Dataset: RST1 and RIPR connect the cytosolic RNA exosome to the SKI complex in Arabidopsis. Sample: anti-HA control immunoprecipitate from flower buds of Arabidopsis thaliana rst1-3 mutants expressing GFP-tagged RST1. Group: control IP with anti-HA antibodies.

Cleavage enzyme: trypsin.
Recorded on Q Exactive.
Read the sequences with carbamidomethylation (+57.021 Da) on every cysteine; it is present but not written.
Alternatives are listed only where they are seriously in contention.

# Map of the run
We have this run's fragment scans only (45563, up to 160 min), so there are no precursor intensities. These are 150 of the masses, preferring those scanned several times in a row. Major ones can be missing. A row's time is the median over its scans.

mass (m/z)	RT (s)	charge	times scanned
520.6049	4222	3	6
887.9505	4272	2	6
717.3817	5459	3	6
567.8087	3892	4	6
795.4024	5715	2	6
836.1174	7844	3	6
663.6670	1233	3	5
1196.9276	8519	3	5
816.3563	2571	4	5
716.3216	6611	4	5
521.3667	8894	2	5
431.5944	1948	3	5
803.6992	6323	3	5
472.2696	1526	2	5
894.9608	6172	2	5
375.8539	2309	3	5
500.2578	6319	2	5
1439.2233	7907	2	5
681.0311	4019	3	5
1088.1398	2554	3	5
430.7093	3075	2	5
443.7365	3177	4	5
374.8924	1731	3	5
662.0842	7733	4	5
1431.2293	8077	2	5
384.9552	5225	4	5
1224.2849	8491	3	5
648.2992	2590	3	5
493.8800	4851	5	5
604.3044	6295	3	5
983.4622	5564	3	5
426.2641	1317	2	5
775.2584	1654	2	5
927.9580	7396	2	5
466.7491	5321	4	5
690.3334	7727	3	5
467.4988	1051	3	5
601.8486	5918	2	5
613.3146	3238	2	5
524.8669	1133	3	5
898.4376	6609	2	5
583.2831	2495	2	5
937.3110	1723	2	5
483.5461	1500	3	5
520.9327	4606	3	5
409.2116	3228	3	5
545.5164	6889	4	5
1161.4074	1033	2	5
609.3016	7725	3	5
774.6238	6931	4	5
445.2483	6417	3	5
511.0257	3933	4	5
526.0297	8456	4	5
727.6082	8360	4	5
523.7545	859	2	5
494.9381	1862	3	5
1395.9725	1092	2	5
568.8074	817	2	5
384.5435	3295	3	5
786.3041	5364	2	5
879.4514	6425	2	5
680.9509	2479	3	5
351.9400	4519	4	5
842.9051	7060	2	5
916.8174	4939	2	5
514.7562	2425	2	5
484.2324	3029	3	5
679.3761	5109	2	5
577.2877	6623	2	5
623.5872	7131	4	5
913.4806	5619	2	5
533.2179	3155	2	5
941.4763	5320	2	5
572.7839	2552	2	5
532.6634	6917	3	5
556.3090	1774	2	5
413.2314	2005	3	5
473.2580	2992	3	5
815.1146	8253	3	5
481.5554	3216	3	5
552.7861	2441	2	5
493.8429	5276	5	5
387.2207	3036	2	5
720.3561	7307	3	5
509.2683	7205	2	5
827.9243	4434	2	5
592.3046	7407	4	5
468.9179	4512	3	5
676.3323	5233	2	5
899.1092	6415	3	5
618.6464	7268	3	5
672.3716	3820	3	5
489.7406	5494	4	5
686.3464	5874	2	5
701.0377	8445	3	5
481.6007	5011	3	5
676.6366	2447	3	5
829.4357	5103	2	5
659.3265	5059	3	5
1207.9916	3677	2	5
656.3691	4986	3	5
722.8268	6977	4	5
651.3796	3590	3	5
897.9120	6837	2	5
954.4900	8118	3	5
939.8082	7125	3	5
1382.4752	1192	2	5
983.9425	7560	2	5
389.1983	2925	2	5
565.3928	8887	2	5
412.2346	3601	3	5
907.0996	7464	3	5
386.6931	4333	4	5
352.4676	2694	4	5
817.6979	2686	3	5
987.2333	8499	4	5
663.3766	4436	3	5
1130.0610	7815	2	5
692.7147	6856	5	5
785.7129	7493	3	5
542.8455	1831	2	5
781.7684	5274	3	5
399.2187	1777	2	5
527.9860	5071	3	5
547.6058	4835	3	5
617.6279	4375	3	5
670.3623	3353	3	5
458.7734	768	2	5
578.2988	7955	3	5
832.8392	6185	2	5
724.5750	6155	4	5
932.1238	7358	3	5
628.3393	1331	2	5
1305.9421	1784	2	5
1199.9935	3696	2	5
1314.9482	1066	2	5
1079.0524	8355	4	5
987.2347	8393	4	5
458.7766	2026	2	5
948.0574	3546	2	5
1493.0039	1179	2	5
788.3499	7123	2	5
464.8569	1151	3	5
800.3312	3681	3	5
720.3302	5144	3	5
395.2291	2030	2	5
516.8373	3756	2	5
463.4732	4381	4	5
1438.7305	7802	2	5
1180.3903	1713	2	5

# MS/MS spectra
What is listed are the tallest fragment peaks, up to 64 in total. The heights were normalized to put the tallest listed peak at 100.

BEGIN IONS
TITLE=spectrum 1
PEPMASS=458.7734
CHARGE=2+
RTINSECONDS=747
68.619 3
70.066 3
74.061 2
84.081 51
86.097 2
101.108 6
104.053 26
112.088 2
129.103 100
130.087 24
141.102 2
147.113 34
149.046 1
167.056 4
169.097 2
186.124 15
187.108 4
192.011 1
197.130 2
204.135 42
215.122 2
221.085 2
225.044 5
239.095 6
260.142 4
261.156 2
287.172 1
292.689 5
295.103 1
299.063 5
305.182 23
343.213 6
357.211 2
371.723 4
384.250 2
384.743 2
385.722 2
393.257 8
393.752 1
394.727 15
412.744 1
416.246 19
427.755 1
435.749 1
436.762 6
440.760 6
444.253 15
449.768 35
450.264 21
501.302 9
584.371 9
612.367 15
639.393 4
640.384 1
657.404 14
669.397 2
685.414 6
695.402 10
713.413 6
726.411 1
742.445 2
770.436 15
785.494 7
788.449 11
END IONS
What each peak is: 70.066 = imm. P, 74.061 = imm. T, 84.081 = imm. K-NH3, 101.108 = imm. K, 104.053 = imm. M, 112.088 = imm. R-NH3, 129.103 = y1-H2O, 130.087 = y1-NH3, 147.113 = y1, 186.124 = y2-H2O, 187.108 = y2-NH3, 197.130 = internal PV, 204.135 = y2, 260.142 = b2, 287.172 = y3-H2O, 305.182 = y3, 357.211 = b6++, 384.250 = y7-H2O++, 384.743 = y7-NH3++, 385.722 = b7++, 393.257 = y7++, 416.246 = b3, 449.768 = prec-H2O++, 450.264 = prec-NH3++, 501.302 = y5, 584.371 = a5, 612.367 = b5, 639.393 = y6-H2O, 640.384 = y6-NH3, 657.404 = y6, 685.414 = a6, 695.402 = b6-H2O, 713.413 = b6, 742.445 = a7, 770.436 = b7, 785.494 = y7
Possible peptides: {"MKRPVTGK": 0.99}

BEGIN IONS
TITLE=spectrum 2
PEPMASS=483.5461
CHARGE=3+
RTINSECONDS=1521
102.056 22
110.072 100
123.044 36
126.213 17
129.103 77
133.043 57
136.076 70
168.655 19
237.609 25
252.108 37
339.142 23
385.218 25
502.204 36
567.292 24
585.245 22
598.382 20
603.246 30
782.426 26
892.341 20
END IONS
What each peak is: 102.056 = y1-H2O, 110.072 = imm. H, 133.043 = imm. C(cam), 136.076 = imm. Y, 252.108 = b2, 339.142 = b3, 385.218 = y3, 502.204 = b4, 585.245 = b5-H2O, 603.246 = b5, 892.341 = b7
Possible peptides: {"HNSYTCEATHKT": 0.99}

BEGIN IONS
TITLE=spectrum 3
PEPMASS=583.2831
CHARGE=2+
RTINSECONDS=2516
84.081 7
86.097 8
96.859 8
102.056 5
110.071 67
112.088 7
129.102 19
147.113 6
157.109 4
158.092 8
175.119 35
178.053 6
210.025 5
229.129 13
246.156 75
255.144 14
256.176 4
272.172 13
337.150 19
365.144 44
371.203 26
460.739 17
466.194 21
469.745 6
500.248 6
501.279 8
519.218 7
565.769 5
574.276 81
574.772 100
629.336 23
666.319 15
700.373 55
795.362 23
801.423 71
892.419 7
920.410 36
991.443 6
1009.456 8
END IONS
What each peak is: 102.056 = imm. E, 112.088 = imm. R-NH3, 157.109 = y1-H2O, 158.092 = y1-NH3, 175.119 = y1, 229.129 = y2-NH3, 246.156 = y2, 256.176 = b2, 371.203 = b3, 500.248 = b4, 574.276 = prec-H2O++, 574.772 = prec-NH3++, 666.319 = y6, 795.362 = y7, 892.419 = a8, 920.410 = b8, 991.443 = b9, 1009.456 = y9
Possible peptides: {"RVDEGFSEAR": 0.99}

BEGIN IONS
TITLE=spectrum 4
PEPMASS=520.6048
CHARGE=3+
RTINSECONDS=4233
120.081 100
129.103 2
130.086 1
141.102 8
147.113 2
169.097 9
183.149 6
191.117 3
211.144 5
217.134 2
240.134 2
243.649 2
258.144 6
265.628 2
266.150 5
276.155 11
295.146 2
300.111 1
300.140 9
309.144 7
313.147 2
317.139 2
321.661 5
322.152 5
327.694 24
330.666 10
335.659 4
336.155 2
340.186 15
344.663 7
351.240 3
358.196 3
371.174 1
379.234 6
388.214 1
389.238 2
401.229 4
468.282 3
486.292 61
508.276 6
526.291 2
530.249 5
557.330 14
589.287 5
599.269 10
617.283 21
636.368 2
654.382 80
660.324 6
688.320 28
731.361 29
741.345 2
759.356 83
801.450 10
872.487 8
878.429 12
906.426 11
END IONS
What each peak is: 120.081 = imm. F, 129.103 = y1-H2O, 130.086 = y1-NH3, 141.102 = internal PA-CO, 147.113 = y1, 169.097 = internal PA, 183.149 = internal PI-CO, 211.144 = internal PI, 243.649 = y4++, 258.144 = y2-H2O, 265.628 = b4++, 266.150 = internal PAP, 276.155 = y2, 300.111 = b2-NH3, 300.140 = b5-H2O++, 309.144 = b5++, 317.139 = b2, 327.694 = y6++, 335.659 = b6-H2O++, 340.186 = internal PIE, 344.663 = b6++, 371.174 = b7-H2O++, 379.234 = internal PAPI, 388.214 = a3, 389.238 = y3, 401.229 = y7++, 468.282 = y4-H2O, 486.292 = y4, 508.276 = internal PAPIE, 530.249 = b4, 557.330 = y5, 589.287 = a5, 599.269 = b5-H2O, 617.283 = b5, 636.368 = y6-H2O, 654.382 = y6, 660.324 = a6, 688.320 = b6, 731.361 = a7, 741.345 = b7-H2O, 759.356 = b7, 801.450 = y7, 872.487 = y8, 878.429 = a8, 906.426 = b8
Possible peptides: {"CRVNSAAFPAPIEK": 0.99}

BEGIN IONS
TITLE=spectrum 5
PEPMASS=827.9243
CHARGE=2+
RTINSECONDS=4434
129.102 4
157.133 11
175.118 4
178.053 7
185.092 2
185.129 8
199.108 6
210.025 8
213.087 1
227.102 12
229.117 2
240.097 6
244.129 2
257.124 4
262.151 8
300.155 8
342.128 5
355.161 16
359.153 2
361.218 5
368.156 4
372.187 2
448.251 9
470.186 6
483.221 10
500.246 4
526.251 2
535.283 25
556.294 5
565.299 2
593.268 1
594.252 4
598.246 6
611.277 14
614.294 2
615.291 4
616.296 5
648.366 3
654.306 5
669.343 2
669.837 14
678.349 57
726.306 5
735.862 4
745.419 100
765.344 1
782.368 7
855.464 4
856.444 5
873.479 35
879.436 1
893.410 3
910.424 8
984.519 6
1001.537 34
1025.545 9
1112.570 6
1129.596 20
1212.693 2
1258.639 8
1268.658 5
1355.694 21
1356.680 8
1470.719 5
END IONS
What each peak is: 157.133 = a2, 175.118 = y1, 185.092 = internal DP-CO, 185.129 = b2, 199.108 = internal PE-CO, 213.087 = internal DP, 227.102 = internal PE, 229.117 = internal LD, 257.124 = internal QQ, 262.151 = y2, 300.155 = b3, 342.128 = internal DPE, 355.161 = internal PEQ, 361.218 = y3, 448.251 = y4, 470.186 = internal DPEQ, 483.221 = internal PEQQ, 526.251 = b5, 535.283 = y5, 556.294 = y10-H2O++, 565.299 = y10++, 611.277 = internal PEQQQ, 648.366 = y6, 654.306 = b6, 669.343 = y12-H2O++, 669.837 = y12-NH3++, 678.349 = y12++, 735.862 = y13++, 745.419 = y7, 765.344 = b7-NH3, 782.368 = b7, 855.464 = y8-H2O, 856.444 = y8-NH3, 873.479 = y8, 910.424 = b8, 984.519 = y9-NH3, 1001.537 = y9, 1112.570 = y10-NH3, 1129.596 = y10, 1258.639 = y11, 1355.694 = y12, 1470.719 = y13
Possible peptides: {"ALDPEQQQPISSVSR": 0.99}

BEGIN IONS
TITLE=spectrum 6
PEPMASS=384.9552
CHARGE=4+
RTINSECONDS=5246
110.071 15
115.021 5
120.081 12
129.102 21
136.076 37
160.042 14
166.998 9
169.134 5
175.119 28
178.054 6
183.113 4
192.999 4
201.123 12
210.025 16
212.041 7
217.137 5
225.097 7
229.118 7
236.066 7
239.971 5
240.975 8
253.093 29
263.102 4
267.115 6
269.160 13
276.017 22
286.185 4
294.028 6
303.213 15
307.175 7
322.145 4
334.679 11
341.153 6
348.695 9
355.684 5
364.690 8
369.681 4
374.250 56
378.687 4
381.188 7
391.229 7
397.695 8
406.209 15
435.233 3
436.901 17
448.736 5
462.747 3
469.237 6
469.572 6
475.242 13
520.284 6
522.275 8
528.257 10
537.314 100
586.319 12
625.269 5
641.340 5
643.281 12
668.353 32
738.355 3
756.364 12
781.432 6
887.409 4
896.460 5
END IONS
What each peak is: 110.071 = imm. H, 120.081 = imm. F, 136.076 = imm. Y, 175.119 = y1, 201.123 = a2, 225.097 = internal DH-CO, 229.118 = b2, 253.093 = internal DH, 263.102 = internal FD, 269.160 = y4++, 286.185 = y2-NH3, 303.213 = y2, 334.679 = y5++, 369.681 = b6-H2O++, 374.250 = y3, 378.687 = b6++, 381.188 = internal DHK, 435.233 = b7++, 436.901 = y10+++, 448.736 = y7++, 475.242 = y11+++, 520.284 = y4-NH3, 522.275 = y8++, 528.257 = internal DHKF, 537.314 = y4, 586.319 = y9++, 641.340 = b5, 668.353 = y5, 738.355 = b6-H2O, 756.364 = b6, 781.432 = y6, 896.460 = y7
Possible peptides: {"IDHKFDLMYAKR": 0.99}

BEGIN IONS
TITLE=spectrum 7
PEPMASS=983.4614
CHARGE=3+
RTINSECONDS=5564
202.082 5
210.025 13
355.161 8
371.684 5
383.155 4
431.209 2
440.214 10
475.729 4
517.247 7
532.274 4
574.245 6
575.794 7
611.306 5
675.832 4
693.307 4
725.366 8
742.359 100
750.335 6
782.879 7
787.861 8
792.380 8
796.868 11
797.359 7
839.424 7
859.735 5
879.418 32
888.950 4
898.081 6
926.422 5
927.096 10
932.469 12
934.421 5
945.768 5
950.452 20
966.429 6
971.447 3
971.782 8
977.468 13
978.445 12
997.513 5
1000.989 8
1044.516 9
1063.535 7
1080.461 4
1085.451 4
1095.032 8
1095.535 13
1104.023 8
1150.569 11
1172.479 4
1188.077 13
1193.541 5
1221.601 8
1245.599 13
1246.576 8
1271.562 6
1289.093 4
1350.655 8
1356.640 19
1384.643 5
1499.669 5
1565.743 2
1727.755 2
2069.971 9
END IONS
What each peak is: 202.082 = internal SN, 355.161 = b4-NH3, 371.684 = y8++, 440.214 = y9++, 475.729 = y10++, 517.247 = y6, 532.274 = y11++, 574.245 = b6, 575.794 = y12++, 611.306 = y13++, 675.832 = y14++, 725.366 = y15++, 742.359 = y8, 750.335 = b15++, 782.879 = y16++, 839.424 = y17++, 879.418 = y9, 888.950 = y18++, 932.469 = y19++, 934.421 = b19-H2O++, 945.768 = y29+++, 950.452 = y10, 977.468 = prec-H2O+++, 1000.989 = y20++, 1044.516 = y21++, 1063.535 = y11, 1085.451 = b11, 1095.032 = y22++, 1095.535 = y22++ 13C, 1104.023 = b22++, 1150.569 = y12, 1172.479 = b12, 1188.077 = y24++, 1221.601 = y13, 1245.599 = y25++, 1271.562 = b13, 1289.093 = y26++, 1350.655 = y14, 1356.640 = a14, 1384.643 = b14, 1499.669 = b15, 1727.755 = b17, 2069.971 = b21
Possible peptides: {"LGSNSN[+0.9840]GETSHSVIDVEASLAHPQGGGGNR": 0.98}

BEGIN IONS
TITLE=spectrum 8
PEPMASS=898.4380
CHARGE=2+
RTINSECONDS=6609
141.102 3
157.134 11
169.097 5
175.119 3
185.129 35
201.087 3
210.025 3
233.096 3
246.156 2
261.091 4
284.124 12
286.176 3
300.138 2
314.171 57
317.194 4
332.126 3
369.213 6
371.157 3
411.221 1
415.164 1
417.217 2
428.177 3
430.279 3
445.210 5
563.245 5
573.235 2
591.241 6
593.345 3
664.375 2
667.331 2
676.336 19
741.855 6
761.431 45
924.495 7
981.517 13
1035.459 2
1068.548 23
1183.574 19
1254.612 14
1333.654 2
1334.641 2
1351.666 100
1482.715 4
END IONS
What each peak is: 141.102 = internal PA-CO, 157.134 = a2, 169.097 = internal PA, 175.119 = y1, 185.129 = b2, 201.087 = internal AE, 233.096 = internal EM-CO, 246.156 = y2, 261.091 = internal EM, 284.124 = internal PAD, 286.176 = a3, 300.138 = internal MPA, 314.171 = b3, 317.194 = y3, 332.126 = internal AEM, 371.157 = internal PADS, 415.164 = internal MPAD, 417.217 = a4, 428.177 = internal PADSG, 430.279 = y4, 445.210 = b4, 591.241 = internal PADSGY, 593.345 = y5, 664.375 = y6, 667.331 = y13-H2O++, 676.336 = y13++, 741.855 = y14++, 761.431 = y7, 924.495 = y8, 981.517 = y9, 1068.548 = y10, 1183.574 = y11, 1254.612 = y12, 1333.654 = y13-H2O, 1334.641 = y13-NH3, 1351.666 = y13, 1482.715 = y14
Possible peptides: {"LAEMPADSGYPAYLAAR": 0.99}

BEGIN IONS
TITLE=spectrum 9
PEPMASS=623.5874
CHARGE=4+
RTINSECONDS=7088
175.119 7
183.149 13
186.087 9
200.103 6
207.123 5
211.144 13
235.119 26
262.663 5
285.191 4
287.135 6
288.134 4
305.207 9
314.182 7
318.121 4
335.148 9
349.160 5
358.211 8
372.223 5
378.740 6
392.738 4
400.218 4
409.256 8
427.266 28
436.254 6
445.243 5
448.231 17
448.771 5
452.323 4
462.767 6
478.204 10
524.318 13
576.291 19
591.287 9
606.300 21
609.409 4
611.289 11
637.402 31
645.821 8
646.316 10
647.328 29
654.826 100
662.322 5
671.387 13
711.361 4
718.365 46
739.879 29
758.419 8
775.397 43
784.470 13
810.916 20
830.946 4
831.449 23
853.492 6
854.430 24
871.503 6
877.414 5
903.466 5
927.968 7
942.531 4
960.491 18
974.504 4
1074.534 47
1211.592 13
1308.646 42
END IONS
What each peak is: 175.119 = y1, 183.149 = internal IP-CO, 186.087 = b2, 200.103 = internal AQ, 207.123 = internal PH-CO, 211.144 = internal IP, 235.119 = internal PH, 262.663 = b5++, 287.135 = internal SAAG, 314.182 = b3, 318.121 = y2-NH3, 335.148 = y2, 349.160 = internal PHN, 358.211 = internal PLF, 392.738 = b7++, 409.256 = b4-H2O, 427.266 = b4, 436.254 = b8++, 445.243 = internal PLFS, 448.231 = y3, 452.323 = internal KIPL, 462.767 = b9-H2O++, 478.204 = internal PHNE, 524.318 = b5, 576.291 = y4, 591.287 = internal PHNEI, 606.300 = y10++, 609.409 = a6, 637.402 = b6, 645.821 = y11-H2O++, 646.316 = y11-NH3++, 647.328 = y5, 654.826 = y11++, 662.322 = internal PHNEIA, 711.361 = y12++, 718.365 = y6, 739.879 = y13++, 775.397 = y14++, 784.470 = b7, 810.916 = y15++, 830.946 = b16++, 831.449 = y7, 853.492 = b8-H2O, 854.430 = y16++, 871.503 = b8, 927.968 = y17++, 942.531 = b9, 960.491 = y8, 1074.534 = y9, 1211.592 = y10, 1308.646 = y11
Possible peptides: {"GQKIPLFSAAGLPHNEIAAQICR": 0.99}

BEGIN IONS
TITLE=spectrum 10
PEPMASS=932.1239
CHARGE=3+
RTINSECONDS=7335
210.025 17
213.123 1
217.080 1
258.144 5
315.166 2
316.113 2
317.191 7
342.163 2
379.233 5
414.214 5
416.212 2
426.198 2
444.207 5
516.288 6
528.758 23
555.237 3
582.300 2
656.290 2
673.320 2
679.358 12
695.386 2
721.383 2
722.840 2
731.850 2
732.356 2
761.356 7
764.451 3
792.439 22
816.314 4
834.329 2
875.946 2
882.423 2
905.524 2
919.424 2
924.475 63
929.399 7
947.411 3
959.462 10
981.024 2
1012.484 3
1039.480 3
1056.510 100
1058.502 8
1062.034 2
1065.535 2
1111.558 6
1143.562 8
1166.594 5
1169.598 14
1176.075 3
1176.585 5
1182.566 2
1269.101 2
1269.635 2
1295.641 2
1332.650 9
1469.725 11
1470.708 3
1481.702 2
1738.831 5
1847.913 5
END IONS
What each peak is: 258.144 = b3, 315.166 = b4, 316.113 = internal GEE, 317.191 = y3, 379.233 = internal LPPA, 414.214 = y4-H2O, 416.212 = a5, 426.198 = b5-H2O, 444.207 = b5, 516.288 = internal PPAIH, 528.758 = y10++, 555.237 = b6-H2O, 582.300 = internal PAIHY, 656.290 = b7-H2O, 679.358 = internal PPAIHY, 695.386 = internal PAIHYI, 722.840 = b14-H2O++, 731.850 = b14++, 732.356 = b14++ 13C, 761.356 = y7, 816.314 = b8-H2O, 834.329 = b8, 875.946 = y16++, 924.475 = y17++, 929.399 = b9-H2O, 947.411 = b9, 959.462 = y9, 981.024 = y18++, 1039.480 = y10-NH3, 1056.510 = y10, 1111.558 = y20++, 1169.598 = y11, 1176.075 = y21++, 1176.585 = y21++ 13C, 1269.101 = y23++, 1332.650 = y12, 1469.725 = y13, 1738.831 = b16, 1847.913 = y17
Possible peptides: {"SGLGEETCLPPAIHYIPPTPTMDAAR": 0.99}

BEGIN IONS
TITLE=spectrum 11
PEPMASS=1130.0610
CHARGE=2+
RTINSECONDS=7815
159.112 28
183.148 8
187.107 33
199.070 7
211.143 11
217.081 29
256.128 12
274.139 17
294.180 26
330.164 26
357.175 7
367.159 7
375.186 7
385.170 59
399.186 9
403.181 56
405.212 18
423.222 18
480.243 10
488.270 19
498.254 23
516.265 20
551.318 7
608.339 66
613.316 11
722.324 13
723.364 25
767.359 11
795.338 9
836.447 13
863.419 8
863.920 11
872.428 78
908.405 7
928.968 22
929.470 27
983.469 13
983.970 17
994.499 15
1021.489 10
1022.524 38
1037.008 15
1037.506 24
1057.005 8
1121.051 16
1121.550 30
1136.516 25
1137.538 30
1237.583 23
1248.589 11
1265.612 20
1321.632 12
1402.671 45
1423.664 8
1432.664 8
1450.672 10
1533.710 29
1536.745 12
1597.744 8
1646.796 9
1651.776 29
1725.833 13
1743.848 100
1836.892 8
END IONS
What each peak is: 159.112 = a2, 183.148 = internal LP-CO, 187.107 = b2, 199.070 = internal SE-H2O, 211.143 = internal LP, 217.081 = internal SE, 256.128 = b3-H2O, 274.139 = b3, 294.180 = y2, 330.164 = internal SEL, 375.186 = a4, 385.170 = b4-H2O, 403.181 = b4, 405.212 = y3-H2O, 423.222 = y3, 488.270 = a5, 498.254 = b5-H2O, 516.265 = b5, 551.318 = y4, 608.339 = y5, 613.316 = b6, 722.324 = internal PIMHQD, 723.364 = y6, 767.359 = y12++, 836.447 = y7, 863.419 = y14-H2O++, 863.920 = y14-NH3++, 872.428 = y14++, 928.968 = y15++, 929.470 = y15++ 13C, 983.469 = b17++, 983.970 = b17++ 13C, 994.499 = b9, 1022.524 = y8, 1037.008 = y17++, 1037.506 = y17++ 13C, 1057.005 = b18++, 1121.051 = prec-H2O++, 1121.550 = prec-NH3++, 1237.583 = b11, 1248.589 = y10-NH3, 1265.612 = y10, 1402.671 = y11, 1423.664 = b12, 1533.710 = y12, 1536.745 = b13, 1646.796 = y13, 1651.776 = b14, 1725.833 = y14-H2O, 1743.848 = y14, 1836.892 = b16
Possible peptides: {"SVSELPIMHQDWLN[+0.9840]GKEFK": 0.99}

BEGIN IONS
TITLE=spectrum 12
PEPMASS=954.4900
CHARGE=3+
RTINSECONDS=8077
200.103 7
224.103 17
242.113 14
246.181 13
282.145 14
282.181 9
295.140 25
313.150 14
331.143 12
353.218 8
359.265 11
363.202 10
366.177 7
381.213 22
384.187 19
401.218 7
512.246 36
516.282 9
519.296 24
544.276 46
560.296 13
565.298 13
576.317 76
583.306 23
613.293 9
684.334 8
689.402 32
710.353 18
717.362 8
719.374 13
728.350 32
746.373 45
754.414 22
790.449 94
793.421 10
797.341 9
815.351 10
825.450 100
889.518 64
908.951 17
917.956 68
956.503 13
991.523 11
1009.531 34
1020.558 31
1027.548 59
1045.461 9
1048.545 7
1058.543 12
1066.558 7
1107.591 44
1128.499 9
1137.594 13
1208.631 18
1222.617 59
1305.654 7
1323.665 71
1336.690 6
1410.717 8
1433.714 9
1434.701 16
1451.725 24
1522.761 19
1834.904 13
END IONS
What each peak is: 200.103 = internal AQ, 224.103 = internal PGS-H2O, 242.113 = internal PGS, 246.181 = y2, 282.145 = b3-H2O, 282.181 = internal PLA, 313.150 = internal APGS, 331.143 = internal LGC, 359.265 = y3, 381.213 = internal PPSV, 384.187 = internal PGSAA, 512.246 = internal PGSAAQ, 519.296 = y4, 544.276 = internal PPSVY, 565.298 = b6-H2O, 576.317 = y5, 583.306 = b6, 689.402 = y6, 717.362 = y13-H2O++, 746.373 = b7, 790.449 = y7, 889.518 = y8, 908.951 = y18-H2O++, 917.956 = y18++, 956.503 = b9, 1009.531 = b10-H2O, 1020.558 = y9, 1027.548 = b10, 1058.543 = y21++, 1107.591 = y10, 1222.617 = y11, 1305.654 = y12-H2O, 1323.665 = y12, 1410.717 = b15, 1433.714 = y13-H2O, 1434.701 = y13-NH3, 1451.725 = y13, 1522.761 = y14, 1834.904 = y18
Possible peptides: {"TTPPSVYPLAPGSAAQTN[+0.9840]SMVTLGCLVK": 0.99}

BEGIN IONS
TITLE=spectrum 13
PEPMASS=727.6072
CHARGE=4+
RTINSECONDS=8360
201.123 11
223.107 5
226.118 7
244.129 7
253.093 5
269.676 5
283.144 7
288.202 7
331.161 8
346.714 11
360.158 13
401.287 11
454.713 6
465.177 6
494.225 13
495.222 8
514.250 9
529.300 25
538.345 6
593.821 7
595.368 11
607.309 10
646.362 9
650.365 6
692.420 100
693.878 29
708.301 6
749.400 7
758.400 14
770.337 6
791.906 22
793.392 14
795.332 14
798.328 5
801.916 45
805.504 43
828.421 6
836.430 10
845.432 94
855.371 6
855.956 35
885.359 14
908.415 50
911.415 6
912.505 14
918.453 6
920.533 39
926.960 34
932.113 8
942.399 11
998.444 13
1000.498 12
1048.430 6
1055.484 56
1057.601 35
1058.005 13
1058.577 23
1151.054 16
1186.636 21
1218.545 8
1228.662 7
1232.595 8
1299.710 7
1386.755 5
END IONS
What each peak is: 201.123 = b2, 244.129 = internal DK, 253.093 = internal HD, 269.676 = y4++, 288.202 = y2, 331.161 = internal SDK, 346.714 = y6++, 401.287 = y3, 454.713 = b7++, 465.177 = internal YWD, 494.225 = internal SDKY, 495.222 = internal LEHD, 529.300 = y9++, 538.345 = y4, 593.821 = y10++, 595.368 = y5, 607.309 = b5, 650.365 = y11++, 692.420 = y6, 693.878 = y12++, 749.400 = y13-H2O++, 758.400 = y13++, 793.392 = b6, 801.916 = y14++, 805.504 = y7, 836.430 = y15-H2O++, 845.432 = y15++, 908.415 = b7, 918.453 = y16-NH3++, 920.533 = y8, 926.960 = y16++, 932.113 = y23+++, 1000.498 = y17++, 1055.484 = b8, 1057.601 = y9, 1058.005 = y18++, 1151.054 = y19++, 1186.636 = y10, 1218.545 = b9, 1232.595 = y20++, 1299.710 = y11, 1386.755 = y12
Possible peptides: {"ISDKYWDFYSSESLEHDLPGHLLR": 0.99}

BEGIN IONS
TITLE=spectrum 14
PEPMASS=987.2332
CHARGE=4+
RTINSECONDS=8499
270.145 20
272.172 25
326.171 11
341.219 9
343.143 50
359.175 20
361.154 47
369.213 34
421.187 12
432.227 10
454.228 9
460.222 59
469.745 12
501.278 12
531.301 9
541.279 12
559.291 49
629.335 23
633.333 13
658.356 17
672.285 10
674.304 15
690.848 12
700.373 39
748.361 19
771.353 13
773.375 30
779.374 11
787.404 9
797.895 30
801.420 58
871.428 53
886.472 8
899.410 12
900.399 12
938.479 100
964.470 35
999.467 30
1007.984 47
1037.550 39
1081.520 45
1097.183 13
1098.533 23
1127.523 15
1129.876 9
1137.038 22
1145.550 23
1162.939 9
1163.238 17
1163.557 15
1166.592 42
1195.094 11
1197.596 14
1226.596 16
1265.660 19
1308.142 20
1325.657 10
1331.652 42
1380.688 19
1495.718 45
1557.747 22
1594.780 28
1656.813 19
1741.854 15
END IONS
What each peak is: 272.172 = y2, 326.171 = internal PEV, 343.143 = b3-H2O, 359.175 = internal CVV, 361.154 = b3, 421.187 = internal FSW, 432.227 = a4, 454.228 = internal PEVQ, 460.222 = b4, 469.745 = y8++, 501.278 = y4, 541.279 = b5-H2O, 559.291 = b5, 629.335 = y5, 633.333 = y11++, 658.356 = b6, 690.848 = y12++, 700.373 = y6, 748.361 = y13++, 779.374 = b14++, 797.895 = y14++, 801.420 = y7, 871.428 = y15++, 886.472 = b8, 938.479 = y8, 964.470 = y16++, 999.467 = y17-NH3++, 1007.984 = y17++, 1037.550 = y9, 1081.520 = y18++, 1129.876 = y29+++, 1137.038 = y19-NH3++, 1145.550 = y19++, 1166.592 = y10, 1265.660 = y11, 1331.652 = b12, 1380.688 = y12, 1495.718 = y13, 1557.747 = b14, 1594.780 = y14, 1656.813 = b15, 1741.854 = y15
Possible peptides: {"VTCVVVDISKDDPEVQFSWFVDDVEVHTAQTQPR": 0.99}

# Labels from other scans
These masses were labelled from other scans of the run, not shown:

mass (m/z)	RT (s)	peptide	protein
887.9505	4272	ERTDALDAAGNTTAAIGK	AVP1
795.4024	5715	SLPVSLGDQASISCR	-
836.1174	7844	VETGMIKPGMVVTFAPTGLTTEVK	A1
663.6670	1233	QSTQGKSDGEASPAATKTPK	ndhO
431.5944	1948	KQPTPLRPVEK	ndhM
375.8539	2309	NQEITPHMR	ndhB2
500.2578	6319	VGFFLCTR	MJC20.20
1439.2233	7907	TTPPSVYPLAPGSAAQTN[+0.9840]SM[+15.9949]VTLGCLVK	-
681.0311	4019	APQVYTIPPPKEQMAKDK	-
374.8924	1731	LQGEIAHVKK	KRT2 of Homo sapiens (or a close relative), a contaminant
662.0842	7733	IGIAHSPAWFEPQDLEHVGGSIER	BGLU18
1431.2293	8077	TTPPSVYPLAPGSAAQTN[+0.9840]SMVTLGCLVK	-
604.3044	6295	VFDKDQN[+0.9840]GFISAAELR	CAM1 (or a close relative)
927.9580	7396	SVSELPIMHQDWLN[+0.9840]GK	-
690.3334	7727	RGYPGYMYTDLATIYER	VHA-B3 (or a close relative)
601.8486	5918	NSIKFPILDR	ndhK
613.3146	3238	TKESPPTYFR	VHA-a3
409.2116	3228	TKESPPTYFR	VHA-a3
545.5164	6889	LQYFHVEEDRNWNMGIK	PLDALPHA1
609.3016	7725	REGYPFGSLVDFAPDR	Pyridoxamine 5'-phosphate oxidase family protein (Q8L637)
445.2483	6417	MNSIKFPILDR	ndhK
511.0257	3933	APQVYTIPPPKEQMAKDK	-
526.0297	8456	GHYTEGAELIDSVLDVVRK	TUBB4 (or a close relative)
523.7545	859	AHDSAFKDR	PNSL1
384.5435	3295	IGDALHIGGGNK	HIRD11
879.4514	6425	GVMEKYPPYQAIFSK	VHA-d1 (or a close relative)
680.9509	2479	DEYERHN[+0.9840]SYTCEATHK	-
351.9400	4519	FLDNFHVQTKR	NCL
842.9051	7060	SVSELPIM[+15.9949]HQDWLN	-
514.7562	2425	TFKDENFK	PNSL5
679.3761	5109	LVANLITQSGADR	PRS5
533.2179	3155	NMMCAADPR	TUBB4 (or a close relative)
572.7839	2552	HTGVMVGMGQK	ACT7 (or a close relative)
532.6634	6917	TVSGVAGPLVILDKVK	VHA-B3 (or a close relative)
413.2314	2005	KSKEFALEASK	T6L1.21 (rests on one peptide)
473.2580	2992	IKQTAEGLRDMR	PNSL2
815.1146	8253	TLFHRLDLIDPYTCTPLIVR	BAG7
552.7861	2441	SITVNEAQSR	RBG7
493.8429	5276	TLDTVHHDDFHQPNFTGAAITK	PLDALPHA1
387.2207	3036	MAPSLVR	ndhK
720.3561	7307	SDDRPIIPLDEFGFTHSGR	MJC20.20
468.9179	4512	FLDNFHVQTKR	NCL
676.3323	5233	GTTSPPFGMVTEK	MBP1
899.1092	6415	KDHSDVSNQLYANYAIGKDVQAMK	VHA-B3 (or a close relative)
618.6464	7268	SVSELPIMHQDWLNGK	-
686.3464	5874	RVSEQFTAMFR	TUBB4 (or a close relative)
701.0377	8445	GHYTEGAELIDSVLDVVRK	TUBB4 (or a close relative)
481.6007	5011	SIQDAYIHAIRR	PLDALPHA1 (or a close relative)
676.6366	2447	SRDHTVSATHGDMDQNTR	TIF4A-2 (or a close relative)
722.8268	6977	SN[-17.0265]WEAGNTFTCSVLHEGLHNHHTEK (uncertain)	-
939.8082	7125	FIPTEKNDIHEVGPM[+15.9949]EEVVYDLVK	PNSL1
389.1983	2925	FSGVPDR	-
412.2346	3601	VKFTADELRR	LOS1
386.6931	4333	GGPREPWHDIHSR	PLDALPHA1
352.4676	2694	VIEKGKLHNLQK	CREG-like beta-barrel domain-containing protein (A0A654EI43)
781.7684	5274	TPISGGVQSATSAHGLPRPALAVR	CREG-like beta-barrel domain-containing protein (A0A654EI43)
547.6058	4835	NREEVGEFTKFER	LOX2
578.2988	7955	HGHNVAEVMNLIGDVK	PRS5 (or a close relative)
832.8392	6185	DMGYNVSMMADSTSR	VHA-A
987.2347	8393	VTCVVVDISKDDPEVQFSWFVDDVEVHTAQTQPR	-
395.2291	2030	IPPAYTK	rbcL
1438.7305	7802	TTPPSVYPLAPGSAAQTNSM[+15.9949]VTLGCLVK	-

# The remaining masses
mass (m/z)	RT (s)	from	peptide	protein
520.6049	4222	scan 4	CRVNSAAFPAPIEK	-
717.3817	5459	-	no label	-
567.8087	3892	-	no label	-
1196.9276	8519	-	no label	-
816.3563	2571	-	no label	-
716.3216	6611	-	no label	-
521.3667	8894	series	likely a PEG-type polymer or detergent, one of a series 44.026 Da apart in neutral mass	-
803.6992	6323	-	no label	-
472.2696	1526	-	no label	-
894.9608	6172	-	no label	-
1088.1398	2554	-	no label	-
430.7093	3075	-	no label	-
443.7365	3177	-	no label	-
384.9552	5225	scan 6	IDHKFDLMYAKR	TUBA2 (or a close relative)
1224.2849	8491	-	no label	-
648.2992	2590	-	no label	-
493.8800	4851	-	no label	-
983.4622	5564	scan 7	LGSNSN[+0.9840]GETSHSVIDVEASLAHPQGGGGNR	Pyridoxamine 5'-phosphate oxidase family protein (Q8L637)
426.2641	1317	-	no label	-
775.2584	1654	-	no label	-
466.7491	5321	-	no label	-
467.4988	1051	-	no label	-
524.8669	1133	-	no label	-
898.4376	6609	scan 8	LAEMPADSGYPAYLAAR	VHA-A
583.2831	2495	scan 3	RVDEGFSEAR	NERD1
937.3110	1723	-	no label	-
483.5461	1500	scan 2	HNSYTCEATHKT	-
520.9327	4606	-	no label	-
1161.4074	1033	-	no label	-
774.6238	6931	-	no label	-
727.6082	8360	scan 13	ISDKYWDFYSSESLEHDLPGHLLR	PLDALPHA1
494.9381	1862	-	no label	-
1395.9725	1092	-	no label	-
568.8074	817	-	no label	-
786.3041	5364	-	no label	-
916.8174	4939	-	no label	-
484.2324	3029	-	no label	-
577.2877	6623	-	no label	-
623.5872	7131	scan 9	GQKIPLFSAAGLPHNEIAAQICR	VHA-B3 (or a close relative)
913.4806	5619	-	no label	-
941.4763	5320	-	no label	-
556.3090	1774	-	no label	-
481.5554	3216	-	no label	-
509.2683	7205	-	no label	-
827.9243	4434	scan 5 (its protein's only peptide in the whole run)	ALDPEQQQPISSVSR	At5g17010 (rests on one peptide)
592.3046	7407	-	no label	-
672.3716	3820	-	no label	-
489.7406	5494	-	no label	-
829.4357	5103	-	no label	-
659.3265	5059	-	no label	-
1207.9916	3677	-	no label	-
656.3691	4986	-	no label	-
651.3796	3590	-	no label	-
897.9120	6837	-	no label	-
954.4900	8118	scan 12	TTPPSVYPLAPGSAAQTN[+0.9840]SMVTLGCLVK	-
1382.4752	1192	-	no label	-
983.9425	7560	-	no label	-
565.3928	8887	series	likely a PEG-type polymer or detergent, one of a series 44.026 Da apart in neutral mass	-
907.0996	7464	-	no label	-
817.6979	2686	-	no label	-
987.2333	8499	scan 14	VTCVVVDISKDDPEVQFSWFVDDVEVHTAQTQPR	-
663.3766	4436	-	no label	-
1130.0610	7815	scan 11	SVSELPIMHQDWLN[+0.9840]GKEFK	-
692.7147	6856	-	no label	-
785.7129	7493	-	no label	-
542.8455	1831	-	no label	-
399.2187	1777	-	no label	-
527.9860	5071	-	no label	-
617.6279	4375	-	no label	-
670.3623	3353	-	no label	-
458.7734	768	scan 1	MKRPVTGK	ndhH
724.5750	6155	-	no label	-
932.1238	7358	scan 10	SGLGEETCLPPAIHYIPPTPTMDAAR	CUT1
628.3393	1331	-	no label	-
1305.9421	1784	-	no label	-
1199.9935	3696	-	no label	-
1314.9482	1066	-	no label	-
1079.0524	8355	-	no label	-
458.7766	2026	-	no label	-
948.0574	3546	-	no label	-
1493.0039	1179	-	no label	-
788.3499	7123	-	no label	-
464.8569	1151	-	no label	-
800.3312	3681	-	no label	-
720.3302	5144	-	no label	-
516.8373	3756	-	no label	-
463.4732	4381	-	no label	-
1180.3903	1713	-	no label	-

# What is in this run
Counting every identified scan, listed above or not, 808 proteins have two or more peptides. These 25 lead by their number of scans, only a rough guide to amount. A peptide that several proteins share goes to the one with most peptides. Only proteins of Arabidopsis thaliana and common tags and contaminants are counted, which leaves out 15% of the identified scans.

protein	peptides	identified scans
Pyrophosphate-energized vacuolar membrane proton pump 1 (AVP1, P31414)	23	269
Phospholipase D alpha 1 (PLDALPHA1, Q38882)	51	223
V-type proton ATPase subunit B3 (VHA-B3, Q8W4E2) (or a close relative)	44	186
V-type proton ATPase catalytic subunit A (VHA-A, O23654)	39	165
Beta-D-glucopyranosyl abscisate beta-glucosidase (BGLU18, Q9SE50)	22	158
Ribose-phosphate pyrophosphokinase 5, chloroplastic (PRS5, O64888)	24	153
BAG family molecular chaperone regulator 7 (BAG7, Q9LVA0)	36	151
Tubulin beta-4 chain (TUBB4, P24636)	29	141
COP1-interactive protein 1 (CIP1, F4JZY1)	65	126
NAD(P)H-quinone oxidoreductase subunit H, chloroplastic (ndhH, P56753)	30	126
V-type proton ATPase subunit a3 (VHA-a3, Q8W4S4)	42	124
Ribulose bisphosphate carboxylase large chain (rbcL, O03042)	33	118
NAD(P)H-quinone oxidoreductase subunit U, chloroplastic (ndhU, Q84VQ4)	24	114
Pyridoxamine 5'-phosphate oxidase family protein (At3g21140, Q8L637)	22	114
Tubulin alpha-2 chain (TUBA2, B9DGT7)	28	113
NAD(P)H-quinone oxidoreductase subunit M, chloroplastic (ndhM, Q2V2S7)	16	99
Photosynthetic NDH subunit of lumenal location 5, chloroplastic (PNSL5, Q9ASS6)	22	95
Myrosinase 2 (TGG2, Q9C5C2)	34	93
V-type proton ATPase subunit E1 (VHA-E1, Q39258)	24	91
Lipoxygenase 2, chloroplastic (LOX2, P38418)	38	89
NAD(P)H-quinone oxidoreductase subunit K, chloroplastic (ndhK, P56756)	18	89
ATPase 1, plasma membrane-type (AHA1, P20649)	40	88
Photosynthetic NDH subunit of lumenal location 1, chloroplastic (PNSL1, O80634)	20	85
Elongation factor 1-alpha 1 (A1, P0DH99)	22	80
Dbj|BAA84809.1 (MJC20.20, Q9FHX6)	17	78